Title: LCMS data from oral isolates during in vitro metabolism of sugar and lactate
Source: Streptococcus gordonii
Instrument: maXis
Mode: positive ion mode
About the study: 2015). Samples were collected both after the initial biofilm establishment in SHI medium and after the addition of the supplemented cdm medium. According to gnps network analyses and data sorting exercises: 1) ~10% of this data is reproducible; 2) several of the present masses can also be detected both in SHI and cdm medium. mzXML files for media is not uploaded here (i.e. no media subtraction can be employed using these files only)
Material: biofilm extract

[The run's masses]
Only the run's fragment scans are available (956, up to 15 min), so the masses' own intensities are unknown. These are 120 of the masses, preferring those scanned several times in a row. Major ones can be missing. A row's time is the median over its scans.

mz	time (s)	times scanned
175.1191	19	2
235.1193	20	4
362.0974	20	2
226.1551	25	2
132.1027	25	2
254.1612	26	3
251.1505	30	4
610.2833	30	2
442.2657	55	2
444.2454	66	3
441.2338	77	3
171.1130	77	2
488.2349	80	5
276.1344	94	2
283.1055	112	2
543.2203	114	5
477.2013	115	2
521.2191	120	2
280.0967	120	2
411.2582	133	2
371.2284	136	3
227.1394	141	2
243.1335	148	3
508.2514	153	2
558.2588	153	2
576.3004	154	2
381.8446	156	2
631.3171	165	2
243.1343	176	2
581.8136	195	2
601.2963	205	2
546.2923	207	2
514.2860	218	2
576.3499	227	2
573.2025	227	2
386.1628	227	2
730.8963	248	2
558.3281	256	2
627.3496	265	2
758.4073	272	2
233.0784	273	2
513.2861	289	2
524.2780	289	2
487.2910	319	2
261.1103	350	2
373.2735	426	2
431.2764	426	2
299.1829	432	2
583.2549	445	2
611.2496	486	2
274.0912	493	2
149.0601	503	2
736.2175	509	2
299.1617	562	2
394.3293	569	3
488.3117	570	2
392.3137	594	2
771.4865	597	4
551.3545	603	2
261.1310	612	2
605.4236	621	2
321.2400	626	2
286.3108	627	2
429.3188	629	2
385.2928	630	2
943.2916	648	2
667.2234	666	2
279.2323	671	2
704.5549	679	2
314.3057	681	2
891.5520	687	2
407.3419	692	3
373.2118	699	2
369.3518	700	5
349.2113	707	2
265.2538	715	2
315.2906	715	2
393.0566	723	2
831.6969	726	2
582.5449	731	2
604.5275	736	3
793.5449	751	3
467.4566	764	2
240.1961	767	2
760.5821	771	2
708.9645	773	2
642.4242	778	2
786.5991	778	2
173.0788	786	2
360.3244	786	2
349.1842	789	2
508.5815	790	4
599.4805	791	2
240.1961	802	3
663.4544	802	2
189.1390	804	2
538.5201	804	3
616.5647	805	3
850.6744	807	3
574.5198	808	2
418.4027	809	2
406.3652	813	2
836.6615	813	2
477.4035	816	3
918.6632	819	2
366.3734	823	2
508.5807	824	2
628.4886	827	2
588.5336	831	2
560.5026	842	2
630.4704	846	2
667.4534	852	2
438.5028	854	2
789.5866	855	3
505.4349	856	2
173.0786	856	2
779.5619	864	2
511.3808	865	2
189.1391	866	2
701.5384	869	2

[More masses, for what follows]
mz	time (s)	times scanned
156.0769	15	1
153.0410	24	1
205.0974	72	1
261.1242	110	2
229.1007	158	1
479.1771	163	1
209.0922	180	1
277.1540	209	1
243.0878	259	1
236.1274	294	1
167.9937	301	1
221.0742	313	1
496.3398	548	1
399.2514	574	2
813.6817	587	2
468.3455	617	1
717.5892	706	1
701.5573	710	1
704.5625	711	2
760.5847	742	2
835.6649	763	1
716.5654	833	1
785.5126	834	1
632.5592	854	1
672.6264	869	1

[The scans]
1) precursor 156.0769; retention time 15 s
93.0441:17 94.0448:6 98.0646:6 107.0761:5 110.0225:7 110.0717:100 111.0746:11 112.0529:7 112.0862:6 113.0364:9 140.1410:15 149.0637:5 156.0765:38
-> Tentatively histidine, NC(Cc1c[nH]cn1)C(=O)O (C6H9N3O2, [M+H]+). This scan alone may not settle the call.
Peak formulas, by exact mass: 93.0441 C5H5N2+ loss of CH5NO2; 110.0225 C5H4NO2+ loss of CH6N2; 110.0717 C5H8N3+ loss of CH2O2; 112.0862 C5H10N3+ loss of CO2; 156.0765 precursor
Candidates for C6H9N3O2 [M+H]+, with the chance of each: histidine, NC(Cc1c[nH]cn1)C(=O)O (0.52); not listed (0.48)

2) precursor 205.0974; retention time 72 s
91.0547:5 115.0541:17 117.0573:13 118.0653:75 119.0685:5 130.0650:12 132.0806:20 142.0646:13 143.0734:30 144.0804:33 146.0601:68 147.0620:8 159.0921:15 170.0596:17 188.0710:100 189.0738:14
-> Level 2: Tryptophan | C11H12N2O2 | [M+H]+ | NC(Cc1c[nH]c2ccccc12)C(=O)O. (Organoheterocyclic compounds > Indoles and derivatives).
Peak formulas, by exact mass: 91.0547 C7H7+ loss of C4H6N2O2; 115.0541 C9H7+ loss of C2H6N2O2; 118.0653 C8H8N+ from *c1c[nH]c2ccccc12; 130.0650 C9H8N+ indolylmethyl (quinolinium); 132.0806 C9H10N+ from *Cc1c[nH]c2ccccc12; 142.0646 C10H8N+ loss of CH5NO2; 144.0804 C10H10N+ loss of CH3NO2; 146.0601 C9H8NO+ loss of C2H5NO; 159.0921 C10H11N2+ tryptophan immonium; 170.0596 C11H8NO+ loss of H2O + NH3; 188.0710 C11H10NO2+ loss of NH3

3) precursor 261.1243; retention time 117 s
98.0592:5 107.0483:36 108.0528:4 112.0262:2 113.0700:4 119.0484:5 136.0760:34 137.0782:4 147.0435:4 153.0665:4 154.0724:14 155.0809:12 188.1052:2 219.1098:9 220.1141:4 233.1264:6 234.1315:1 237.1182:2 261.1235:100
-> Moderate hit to cyclo(tyrosyl-prolyl), O=C1NC(Cc2ccc(O)cc2)C(=O)N2CCCC12; C14H16N2O3 as [M+H]+. The formula is firmer than the structure. Belongs to Organic acids and derivatives / Carboxylic acids and derivatives.
Peak formulas, by exact mass: 98.0592 C5H8NO+ loss of C9H9NO2; 107.0483 C7H7O+ loss of C7H10N2O2; 113.0700 C5H9N2O+ loss of C9H8O2; 119.0484 C8H7O+ loss of C6H10N2O2; 136.0760 C8H10NO+ loss of C6H7NO2; 147.0435 C9H7O2+ loss of C5H10N2O; 153.0665 C7H9N2O2+ loss of C7H8O; 155.0809 C7H11N2O2+ loss of C7H6O; 188.1052 C12H14NO+ loss of C2H3NO2; 233.1264 C13H17N2O2+ loss of CO; 261.1235 precursor

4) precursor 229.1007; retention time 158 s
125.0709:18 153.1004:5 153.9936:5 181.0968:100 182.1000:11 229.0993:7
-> Tentatively cyclo(methionylpropyl), CSCCC1NC(=O)C2CCCN2C1=O or a related isomer (C10H16N2O2S, [M+H]+).
Peak formulas, by exact mass: 125.0709 C6H9N2O+ loss of C4H8OS; 153.1004 C8H13N2O+ loss of C2H4OS; 181.0968 C9H13N2O2+ loss of CH4S; 229.0993 precursor

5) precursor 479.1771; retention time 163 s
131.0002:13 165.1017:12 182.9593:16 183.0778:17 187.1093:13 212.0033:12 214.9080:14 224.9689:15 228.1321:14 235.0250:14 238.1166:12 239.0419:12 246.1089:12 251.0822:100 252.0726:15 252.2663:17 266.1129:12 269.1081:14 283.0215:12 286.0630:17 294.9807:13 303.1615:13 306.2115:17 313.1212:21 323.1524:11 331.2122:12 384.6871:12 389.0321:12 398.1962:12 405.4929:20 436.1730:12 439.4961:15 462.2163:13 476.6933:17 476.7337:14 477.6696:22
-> Tentatively cyclo(methionylpropyl), CSCCC1NC(=O)C2CCCN2C1=O or a related isomer (C10H16N2O2S, [2M+Na]+). Another ion of the same compound would help confirm this.
Peak formulas, by exact mass: 165.1017 C9H13N2O+; 212.0033 C5H10NO4S2+; 283.0215 C11H11N2O3S2+ loss of C9H21N2NaO; 294.9807 C9H8N2NaO4S2+ loss of C11H24N2; 436.1730 C19H31N3NaO3S2+ loss of HNCO

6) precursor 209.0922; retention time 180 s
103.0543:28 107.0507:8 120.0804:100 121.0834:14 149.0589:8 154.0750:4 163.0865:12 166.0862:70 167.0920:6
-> [M+H]+ of C10H12N2O3, probably N-carbamoylphenylalanine, NC(=O)NC(Cc1ccccc1)C(=O)O. Likely class: Carboxylic acids and derivatives.
Peak formulas, by exact mass: 103.0543 C8H7+ loss of C2H6N2O3; 107.0507 C7H7O+ loss of C3H6N2O2; 120.0804 C8H10N+ phenylalanine immonium; 149.0589 C9H9O2+ from *C(Cc1ccccc1)C(=O)O; 163.0865 C9H11N2O+ loss of CH2O2; 166.0862 C9H12NO2+ loss of HNCO
Candidates for C10H12N2O3 [M+H]+, with the chance of each: N-carbamoylphenylalanine, NC(=O)NC(Cc1ccccc1)C(=O)O (0.72); not listed (0.28)

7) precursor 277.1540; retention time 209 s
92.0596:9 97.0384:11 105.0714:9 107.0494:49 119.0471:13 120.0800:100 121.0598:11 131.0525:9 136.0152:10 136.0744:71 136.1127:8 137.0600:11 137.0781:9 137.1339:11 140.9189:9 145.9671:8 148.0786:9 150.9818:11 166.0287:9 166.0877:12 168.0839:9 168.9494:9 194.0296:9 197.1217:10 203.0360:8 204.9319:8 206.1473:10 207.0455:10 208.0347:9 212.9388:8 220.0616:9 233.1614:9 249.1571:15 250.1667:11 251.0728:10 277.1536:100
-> Tentatively Cyclo(Tyr-Leu), CC(C)CC1NC(=O)C(Cc2ccc(O)cc2)NC1=O or a related isomer (C15H20N2O3, [M+H]+). Likely class: Carboxylic acids and derivatives. This scan alone may not settle the call.
Peak formulas, by exact mass: 97.0384 C4H5N2O+ loss of C11H16O2; 105.0714 C8H9+ loss of C7H12N2O3; 107.0494 C7H7O+ loss of C8H14N2O2; 119.0471 C8H7O+ loss of C7H14N2O2; 120.0800 C8H10N+ loss of C7H11NO3; 121.0598 C3H9N2O3+ loss of C12H12; 136.0744 C8H10NO+ loss of C7H11NO2; 136.1127 C9H14N+ loss of C6H7NO3; 137.0600 C8H9O2+ loss of C7H12N2O; 137.1339 C10H17+ loss of C5H4N2O3; 166.0877 C9H12NO2+ loss of C6H9NO; 249.1571 C14H21N2O2+ loss of CO

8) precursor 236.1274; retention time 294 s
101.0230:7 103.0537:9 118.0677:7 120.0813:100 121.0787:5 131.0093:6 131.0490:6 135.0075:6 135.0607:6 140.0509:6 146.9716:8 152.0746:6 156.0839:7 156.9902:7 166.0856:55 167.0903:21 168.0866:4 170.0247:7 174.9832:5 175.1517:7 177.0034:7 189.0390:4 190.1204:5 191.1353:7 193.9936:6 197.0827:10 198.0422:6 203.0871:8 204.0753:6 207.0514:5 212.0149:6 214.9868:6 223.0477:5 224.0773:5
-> Tentatively Phe-C4:0, CCCC(=O)NC(Cc1ccccc1)C(=O)O or a related isomer (C13H17NO3, [M+H]+). Likely class: Carboxylic acids and derivatives.
Peak formulas, by exact mass: 101.0230 C4H5O3+ loss of C9H13N; 103.0537 C8H7+ loss of C5H11NO3; 120.0813 C8H10N+ loss of C5H8O3; 131.0490 C9H7O+ loss of C4H11NO2; 140.0509 C10H6N+; 166.0856 C9H12NO2+ loss of C4H6O; 190.1204 C12H16NO+ loss of CH2O2
Candidates for C13H17NO3 [M+H]+, with the chance of each: Phe-C4:0, CCCC(=O)NC(Cc1ccccc1)C(=O)O (0.43); 2-(2-methylpropanoylamino)-3-phenylpropanoic acid, CC(C)C(=O)NC(Cc1ccccc1)C(=O)O (0.09); not listed (0.48)

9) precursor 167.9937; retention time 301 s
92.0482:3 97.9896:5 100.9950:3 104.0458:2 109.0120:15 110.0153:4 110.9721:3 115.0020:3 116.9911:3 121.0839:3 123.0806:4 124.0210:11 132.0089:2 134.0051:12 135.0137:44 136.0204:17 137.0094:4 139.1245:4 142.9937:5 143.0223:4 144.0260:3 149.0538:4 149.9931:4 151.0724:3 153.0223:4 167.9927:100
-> [M+H]+ of C7H5NS2, probably 2-Mercaptobenzothiazole, Sc1nc2ccccc2s1. Likely class: Benzothiazoles. This scan alone may not settle the call.
Peak formulas, by exact mass: 92.0482 C6H6N+ loss of CS2; 109.0120 C6H5S+ loss of CHNS; 124.0210 C6H6NS+ loss of CS; 134.0051 C7H4NS+ loss of H2S; 136.0204 C7H6NS+ loss of S; 167.9927 precursor
Candidates for C7H5NS2 [M+H]+, with the chance of each: 2-Mercaptobenzothiazole, Sc1nc2ccccc2s1 (0.81); not listed (0.19)

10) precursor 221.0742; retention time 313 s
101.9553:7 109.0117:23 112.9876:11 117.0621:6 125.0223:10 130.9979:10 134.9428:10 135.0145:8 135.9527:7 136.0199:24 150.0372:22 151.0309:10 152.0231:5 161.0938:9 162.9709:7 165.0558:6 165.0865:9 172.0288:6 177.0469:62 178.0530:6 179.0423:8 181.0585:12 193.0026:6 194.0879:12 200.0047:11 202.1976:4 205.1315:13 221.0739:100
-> Tentatively 2-(4-Morpholinyl)benzothiazole, c1ccc2sc(N3CCOCC3)nc2c1 (C11H12N2OS, [M+H]+).

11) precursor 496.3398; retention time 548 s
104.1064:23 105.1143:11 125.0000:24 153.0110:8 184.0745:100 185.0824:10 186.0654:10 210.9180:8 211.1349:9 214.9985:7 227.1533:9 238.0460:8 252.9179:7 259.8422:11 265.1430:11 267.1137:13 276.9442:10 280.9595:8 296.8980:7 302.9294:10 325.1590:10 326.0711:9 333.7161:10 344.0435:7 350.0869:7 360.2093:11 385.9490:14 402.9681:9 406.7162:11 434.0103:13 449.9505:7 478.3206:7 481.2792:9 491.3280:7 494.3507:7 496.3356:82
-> [M+H]+ of LPC 16:0, C24H50NO7P (rule-based lipid annotation).
Peak formulas, by exact mass: 104.1064 C5H14NO+; 125.0000 C2H6O4P+; 238.0460 C7H13NO6P+; 265.1430 C15H21O4+; 496.3356 precursor

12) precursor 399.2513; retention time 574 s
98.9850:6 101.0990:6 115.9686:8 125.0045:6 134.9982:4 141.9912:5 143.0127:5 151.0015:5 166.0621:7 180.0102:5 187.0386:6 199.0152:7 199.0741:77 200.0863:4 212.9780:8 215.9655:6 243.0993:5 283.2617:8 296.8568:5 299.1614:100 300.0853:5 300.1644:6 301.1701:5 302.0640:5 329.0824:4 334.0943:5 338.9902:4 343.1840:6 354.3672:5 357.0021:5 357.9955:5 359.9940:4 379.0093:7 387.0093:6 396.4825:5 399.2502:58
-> [M+H]+ of C18H39O7P; probably Tri(butoxyethyl)phosphate, CCCCOCCOP(=O)(OCCOCCCC)OCCOCCCC or a near isomer. Likely class: Organic phosphoric acids and derivatives.
Peak formulas, by exact mass: 98.9850 H4O4P+; 243.0993 C8H20O6P+ loss of C10H20O; 299.1614 C12H28O6P+ loss of C6H12O; 343.1840 C14H32O7P+ loss of C4H8; 399.2502 precursor
Candidates for C18H39O7P [M+H]+, with the chance of each: Tri(butoxyethyl)phosphate, CCCCOCCOP(=O)(OCCOCCCC)OCCOCCCC (0.53); tris[1-(2-methylpropoxy)ethyl] phosphate, CC(C)COC(C)OP(=O)(OC(C)OCC(C)C)OC(C)OCC(C)C (0.12); not listed (0.35)

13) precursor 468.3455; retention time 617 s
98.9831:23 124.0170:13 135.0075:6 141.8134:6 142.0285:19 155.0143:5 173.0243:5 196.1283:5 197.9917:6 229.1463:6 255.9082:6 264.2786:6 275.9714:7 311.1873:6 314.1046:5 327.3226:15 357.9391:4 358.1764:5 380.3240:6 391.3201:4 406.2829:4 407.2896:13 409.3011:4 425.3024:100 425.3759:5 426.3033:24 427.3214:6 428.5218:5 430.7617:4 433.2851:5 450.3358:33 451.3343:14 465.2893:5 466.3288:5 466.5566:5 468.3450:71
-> Likely the lipid LPE O-18:0 (C23H50NO6P, [M+H]+). This scan alone may not settle the call.
Peak formulas, by exact mass: 98.9831 H4O4P+; 327.3226 C21H43O2+ loss of C2H8NO4P; 380.3240 C20H47NO3P+ loss of C3H4O3; 407.2896 C21H44O5P+ loss of C2H7NO; 425.3024 C21H46O6P+ loss of C2H5N; 427.3214 C21H48O6P+ loss of C2H3N; 450.3358 C23H49NO5P+ loss of H2O; 468.3450 precursor

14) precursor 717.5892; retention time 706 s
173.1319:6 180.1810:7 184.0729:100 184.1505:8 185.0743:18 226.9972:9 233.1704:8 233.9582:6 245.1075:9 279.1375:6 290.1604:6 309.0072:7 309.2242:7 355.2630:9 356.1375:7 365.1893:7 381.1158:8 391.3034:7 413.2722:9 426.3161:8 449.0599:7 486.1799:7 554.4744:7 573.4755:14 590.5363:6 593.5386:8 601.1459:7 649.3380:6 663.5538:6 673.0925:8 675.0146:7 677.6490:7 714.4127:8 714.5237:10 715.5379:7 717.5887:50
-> sphingomyelin; SM 35:1;O2; C40H81N2O6P; [M+H]+.
Peak formulas, by exact mass: 173.1319 C13H17+; 184.0729 C5H15NO4P+; 413.2722 C18H42N2O6P+; 663.5538 C40H76N2O3P+ loss of 3 H2O; 717.5887 precursor

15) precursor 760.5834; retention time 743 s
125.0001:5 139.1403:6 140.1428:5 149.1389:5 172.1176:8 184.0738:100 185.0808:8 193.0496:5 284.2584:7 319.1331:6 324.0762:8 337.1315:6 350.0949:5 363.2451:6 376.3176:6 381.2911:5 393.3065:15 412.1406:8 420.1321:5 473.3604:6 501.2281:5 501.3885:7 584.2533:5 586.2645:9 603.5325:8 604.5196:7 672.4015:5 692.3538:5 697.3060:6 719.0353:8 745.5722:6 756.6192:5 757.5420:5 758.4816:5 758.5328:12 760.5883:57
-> [M+H]+ of PC 34:1, C42H82NO8P.
Peak formulas, by exact mass: 125.0001 C2H6O4P+; 140.1428 C9H18N+; 185.0808 C9H13O4+; 193.0496 C10H9O4+; 284.2584 C17H34NO2+; 603.5325 C39H71O4+; 760.5883 precursor

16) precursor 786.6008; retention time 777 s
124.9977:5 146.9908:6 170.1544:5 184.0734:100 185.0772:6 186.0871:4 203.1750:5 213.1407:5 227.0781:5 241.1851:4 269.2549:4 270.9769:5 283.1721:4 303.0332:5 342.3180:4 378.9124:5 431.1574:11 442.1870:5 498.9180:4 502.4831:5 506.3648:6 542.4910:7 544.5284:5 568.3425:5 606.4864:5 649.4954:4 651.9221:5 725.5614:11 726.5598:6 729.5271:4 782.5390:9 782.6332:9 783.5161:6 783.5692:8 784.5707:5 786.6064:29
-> Fragments are those of a phosphatidylcholine. Mass fits PC 36:2, C44H84NO8P, as [M+H]+.
Peak formulas, by exact mass: 124.9977 C2H6O4P+; 170.1544 C10H20NO+; 186.0871 C5H17NO4P+; 342.3180 C24H40N+; 502.4831 C30H64NO4+; 542.4910 C36H64NO2+; 544.5284 C33H70NO4+; 786.6064 precursor

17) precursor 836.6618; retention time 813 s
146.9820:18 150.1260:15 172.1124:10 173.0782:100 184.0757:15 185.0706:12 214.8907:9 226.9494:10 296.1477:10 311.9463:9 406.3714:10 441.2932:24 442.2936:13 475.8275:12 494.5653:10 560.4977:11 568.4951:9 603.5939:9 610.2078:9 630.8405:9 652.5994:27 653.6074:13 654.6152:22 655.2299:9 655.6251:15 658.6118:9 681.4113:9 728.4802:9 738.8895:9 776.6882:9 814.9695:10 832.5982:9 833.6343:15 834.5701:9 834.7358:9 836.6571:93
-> Tentatively the lipid HexCer 41:1;O3 (C47H91NO9, [M+Na]+). Another ion of the same compound would help confirm this.
Peak formulas, by exact mass: 172.1124 C12H14N+; 173.0782 C6H14NaO4+; 184.0757 C12H10NO+; 406.3714 C26H48NO2+; 494.5653 C34H72N+; 653.6074 C41H81O5+ loss of C6H10NNaO4; 655.6251 C41H83O5+ loss of C6H8NNaO4; 836.6571 precursor

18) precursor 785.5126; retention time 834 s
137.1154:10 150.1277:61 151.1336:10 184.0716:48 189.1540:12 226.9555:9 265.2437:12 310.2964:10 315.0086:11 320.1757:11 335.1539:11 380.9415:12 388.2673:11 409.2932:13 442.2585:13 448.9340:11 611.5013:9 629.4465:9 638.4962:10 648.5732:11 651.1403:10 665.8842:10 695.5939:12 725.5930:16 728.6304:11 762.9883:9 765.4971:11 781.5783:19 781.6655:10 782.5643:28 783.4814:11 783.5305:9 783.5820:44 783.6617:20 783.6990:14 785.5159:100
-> Tentatively the lipid PS 35:5 (C41H70NO10P, [M+NH4]+).

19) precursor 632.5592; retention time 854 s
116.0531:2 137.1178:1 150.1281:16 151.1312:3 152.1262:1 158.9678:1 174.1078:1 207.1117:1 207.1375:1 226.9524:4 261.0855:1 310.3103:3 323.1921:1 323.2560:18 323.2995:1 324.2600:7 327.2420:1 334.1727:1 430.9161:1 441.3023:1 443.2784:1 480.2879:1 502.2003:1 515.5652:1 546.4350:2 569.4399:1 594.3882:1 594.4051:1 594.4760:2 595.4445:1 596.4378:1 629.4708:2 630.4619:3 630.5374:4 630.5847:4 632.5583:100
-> Likely the lipid Cer 38:1;O3 (C38H75NO4, [M+Na]+). Another ion of the same compound would help confirm this.
Peak formulas, by exact mass: 150.1281 C10H16N+; 310.3103 C20H40NO+; 632.5583 precursor

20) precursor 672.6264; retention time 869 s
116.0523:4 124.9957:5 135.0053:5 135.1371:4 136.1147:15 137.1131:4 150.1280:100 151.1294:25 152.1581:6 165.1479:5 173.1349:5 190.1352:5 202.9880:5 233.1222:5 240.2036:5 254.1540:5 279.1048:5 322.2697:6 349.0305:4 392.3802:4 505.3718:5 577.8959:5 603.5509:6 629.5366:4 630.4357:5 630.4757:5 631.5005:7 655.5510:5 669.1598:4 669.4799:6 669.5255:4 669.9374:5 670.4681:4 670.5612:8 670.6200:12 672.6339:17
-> Tentatively the lipid Cer 42:1;O2 (C42H83NO3, [M+Na]+). Another ion of the same compound would help confirm this.
Peak formulas, by exact mass: 150.1280 C10H16N+

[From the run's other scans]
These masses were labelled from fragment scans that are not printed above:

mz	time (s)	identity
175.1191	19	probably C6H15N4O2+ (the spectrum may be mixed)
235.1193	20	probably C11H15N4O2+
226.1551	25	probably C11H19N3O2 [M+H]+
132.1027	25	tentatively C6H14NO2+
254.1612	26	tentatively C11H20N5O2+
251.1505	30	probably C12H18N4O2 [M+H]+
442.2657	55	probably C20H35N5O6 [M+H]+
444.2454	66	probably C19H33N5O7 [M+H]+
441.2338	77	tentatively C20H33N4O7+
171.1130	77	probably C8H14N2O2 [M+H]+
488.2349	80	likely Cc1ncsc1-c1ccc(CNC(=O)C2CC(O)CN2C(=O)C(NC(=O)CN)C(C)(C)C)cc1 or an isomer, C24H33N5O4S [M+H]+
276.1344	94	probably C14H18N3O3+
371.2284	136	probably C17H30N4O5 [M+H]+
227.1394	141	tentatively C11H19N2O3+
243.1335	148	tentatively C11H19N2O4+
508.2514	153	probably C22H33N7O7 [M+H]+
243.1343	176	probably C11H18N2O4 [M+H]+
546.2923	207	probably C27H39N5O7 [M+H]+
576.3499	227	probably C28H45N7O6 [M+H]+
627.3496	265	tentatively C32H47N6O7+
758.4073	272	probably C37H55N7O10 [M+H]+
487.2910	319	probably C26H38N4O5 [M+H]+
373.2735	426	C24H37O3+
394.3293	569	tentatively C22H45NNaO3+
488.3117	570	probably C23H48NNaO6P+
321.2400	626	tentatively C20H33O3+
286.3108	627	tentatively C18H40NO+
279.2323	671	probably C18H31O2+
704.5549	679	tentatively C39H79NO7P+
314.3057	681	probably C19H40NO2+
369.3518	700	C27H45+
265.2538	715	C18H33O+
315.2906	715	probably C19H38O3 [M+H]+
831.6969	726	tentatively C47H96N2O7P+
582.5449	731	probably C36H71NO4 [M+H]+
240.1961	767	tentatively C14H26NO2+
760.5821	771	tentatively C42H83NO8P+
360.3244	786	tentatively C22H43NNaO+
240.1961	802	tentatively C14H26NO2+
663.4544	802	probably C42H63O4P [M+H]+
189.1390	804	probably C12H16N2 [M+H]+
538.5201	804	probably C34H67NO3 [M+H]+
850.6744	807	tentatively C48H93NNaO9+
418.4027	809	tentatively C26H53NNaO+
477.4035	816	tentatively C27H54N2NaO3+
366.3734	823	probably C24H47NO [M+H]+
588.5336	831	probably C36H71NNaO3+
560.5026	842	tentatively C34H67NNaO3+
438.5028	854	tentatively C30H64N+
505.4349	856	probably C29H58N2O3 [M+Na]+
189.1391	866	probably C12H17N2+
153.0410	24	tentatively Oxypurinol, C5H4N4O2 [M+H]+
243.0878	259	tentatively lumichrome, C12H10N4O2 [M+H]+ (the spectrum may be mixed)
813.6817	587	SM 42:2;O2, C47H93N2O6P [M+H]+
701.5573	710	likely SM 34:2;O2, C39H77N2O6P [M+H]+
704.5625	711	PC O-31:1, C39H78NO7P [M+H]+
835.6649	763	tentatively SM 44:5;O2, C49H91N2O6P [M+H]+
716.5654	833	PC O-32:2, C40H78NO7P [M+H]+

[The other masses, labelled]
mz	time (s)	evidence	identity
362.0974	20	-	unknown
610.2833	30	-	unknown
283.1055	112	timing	probably [M+Na]+ of the molecule that gives 261.1242 (tentatively cyclo(tyrosyl-prolyl) or an isomer)
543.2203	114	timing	probably [2M+Na]+ of the molecule that gives 261.1242 (tentatively cyclo(tyrosyl-prolyl) or an isomer)
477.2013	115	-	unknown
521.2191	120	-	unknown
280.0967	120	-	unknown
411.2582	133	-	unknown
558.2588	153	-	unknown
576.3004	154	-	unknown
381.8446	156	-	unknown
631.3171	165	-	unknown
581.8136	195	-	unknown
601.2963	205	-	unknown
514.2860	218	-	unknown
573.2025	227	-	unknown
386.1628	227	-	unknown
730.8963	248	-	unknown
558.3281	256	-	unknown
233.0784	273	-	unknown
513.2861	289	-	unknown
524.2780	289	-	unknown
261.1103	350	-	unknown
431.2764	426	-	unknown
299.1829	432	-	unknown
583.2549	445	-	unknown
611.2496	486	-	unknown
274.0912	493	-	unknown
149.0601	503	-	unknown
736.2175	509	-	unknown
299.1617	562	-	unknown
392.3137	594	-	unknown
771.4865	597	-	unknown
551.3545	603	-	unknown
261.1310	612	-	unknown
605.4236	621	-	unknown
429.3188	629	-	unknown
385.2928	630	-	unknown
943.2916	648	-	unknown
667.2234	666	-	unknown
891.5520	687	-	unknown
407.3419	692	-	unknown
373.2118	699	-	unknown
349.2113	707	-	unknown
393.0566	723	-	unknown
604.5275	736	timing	probably [M+Na]+ of the molecule that gives 582.5449 (C36H71NO4)
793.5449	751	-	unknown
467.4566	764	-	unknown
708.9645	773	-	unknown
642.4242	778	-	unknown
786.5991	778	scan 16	PC 36:2, C44H84NO8P [M+H]+
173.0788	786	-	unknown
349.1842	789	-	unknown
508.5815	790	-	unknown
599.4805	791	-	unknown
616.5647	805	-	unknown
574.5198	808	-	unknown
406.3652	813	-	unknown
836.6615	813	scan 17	tentatively HexCer 41:1;O3, C47H91NO9 [M+Na]+
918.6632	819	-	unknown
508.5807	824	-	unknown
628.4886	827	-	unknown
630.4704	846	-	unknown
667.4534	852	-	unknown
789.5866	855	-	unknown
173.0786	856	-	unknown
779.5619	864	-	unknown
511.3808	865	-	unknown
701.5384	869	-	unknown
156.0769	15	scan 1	tentatively histidine, C6H9N3O2 [M+H]+
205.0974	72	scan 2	putatively Tryptophan, C11H12N2O2 [M+H]+
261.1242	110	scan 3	tentatively cyclo(tyrosyl-prolyl) or an isomer, C14H16N2O3 [M+H]+
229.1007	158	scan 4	tentatively cyclo(methionylpropyl) or an isomer, C10H16N2O2S [M+H]+
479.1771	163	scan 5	tentatively cyclo(methionylpropyl) or an isomer, C10H16N2O2S [2M+Na]+
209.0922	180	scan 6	likely N-carbamoylphenylalanine, C10H12N2O3 [M+H]+
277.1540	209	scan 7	tentatively Cyclo(Tyr-Leu) or an isomer, C15H20N2O3 [M+H]+
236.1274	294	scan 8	tentatively Phe-C4:0 or an isomer, C13H17NO3 [M+H]+
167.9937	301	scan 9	likely 2-Mercaptobenzothiazole, C7H5NS2 [M+H]+, usually a lab contaminant
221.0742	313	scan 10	tentatively 2-(4-Morpholinyl)benzothiazole, C11H12N2OS [M+H]+, usually a lab contaminant
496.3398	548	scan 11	LPC 16:0, C24H50NO7P [M+H]+
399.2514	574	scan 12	likely Tri(butoxyethyl)phosphate or an isomer, C18H39O7P [M+H]+, usually a lab contaminant
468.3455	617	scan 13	likely LPE O-18:0, C23H50NO6P [M+H]+
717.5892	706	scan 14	SM 35:1;O2, C40H81N2O6P [M+H]+
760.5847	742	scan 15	PC 34:1, C42H82NO8P [M+H]+
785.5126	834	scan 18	tentatively PS 35:5, C41H70NO10P [M+NH4]+
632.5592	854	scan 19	likely Cer 38:1;O3, C38H75NO4 [M+Na]+
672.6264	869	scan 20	tentatively Cer 42:1;O2, C42H83NO3 [M+Na]+

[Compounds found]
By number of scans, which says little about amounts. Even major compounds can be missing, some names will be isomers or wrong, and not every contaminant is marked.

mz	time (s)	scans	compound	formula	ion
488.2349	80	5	likely Cc1ncsc1-c1ccc(CNC(=O)C2CC(O)CN2C(=O)C(NC(=O)CN)C(C)(C)C)cc1 or an isomer	C24H33N5O4S	[M+H]+
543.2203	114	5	tentatively cyclo(tyrosyl-prolyl) or an isomer	C14H16N2O3	probably [2M+Na]+
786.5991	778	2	PC 36:2	C44H84NO8P	[M+H]+
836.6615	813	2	tentatively HexCer 41:1;O3	C47H91NO9	[M+Na]+
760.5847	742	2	PC 34:1	C42H82NO8P	[M+H]+
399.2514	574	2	likely Tri(butoxyethyl)phosphate or an isomer, usually a lab contaminant	C18H39O7P	[M+H]+
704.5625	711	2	PC O-31:1	C39H78NO7P	[M+H]+
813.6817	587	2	SM 42:2;O2	C47H93N2O6P	[M+H]+
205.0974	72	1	putatively Tryptophan	C11H12N2O2	[M+H]+
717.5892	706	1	SM 35:1;O2	C40H81N2O6P	[M+H]+
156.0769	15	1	tentatively histidine	C6H9N3O2	[M+H]+
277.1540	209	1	tentatively Cyclo(Tyr-Leu) or an isomer	C15H20N2O3	[M+H]+
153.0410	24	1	tentatively Oxypurinol	C5H4N4O2	[M+H]+
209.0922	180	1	likely N-carbamoylphenylalanine	C10H12N2O3	[M+H]+
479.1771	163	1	tentatively cyclo(methionylpropyl) or an isomer	C10H16N2O2S	[2M+Na]+
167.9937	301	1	likely 2-Mercaptobenzothiazole, usually a lab contaminant	C7H5NS2	[M+H]+
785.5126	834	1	tentatively PS 35:5	C41H70NO10P	[M+NH4]+
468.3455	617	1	likely LPE O-18:0	C23H50NO6P	[M+H]+
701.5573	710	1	likely SM 34:2;O2	C39H77N2O6P	[M+H]+
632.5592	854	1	likely Cer 38:1;O3	C38H75NO4	[M+Na]+
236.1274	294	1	tentatively Phe-C4:0 or an isomer	C13H17NO3	[M+H]+
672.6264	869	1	tentatively Cer 42:1;O2	C42H83NO3	[M+Na]+
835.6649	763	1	tentatively SM 44:5;O2	C49H91N2O6P	[M+H]+
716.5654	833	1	PC O-32:2	C40H78NO7P	[M+H]+
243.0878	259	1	tentatively lumichrome (the spectrum may be mixed)	C12H10N4O2	[M+H]+
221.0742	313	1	tentatively 2-(4-Morpholinyl)benzothiazole, usually a lab contaminant	C11H12N2OS	[M+H]+
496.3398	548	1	LPC 16:0	C24H50NO7P	[M+H]+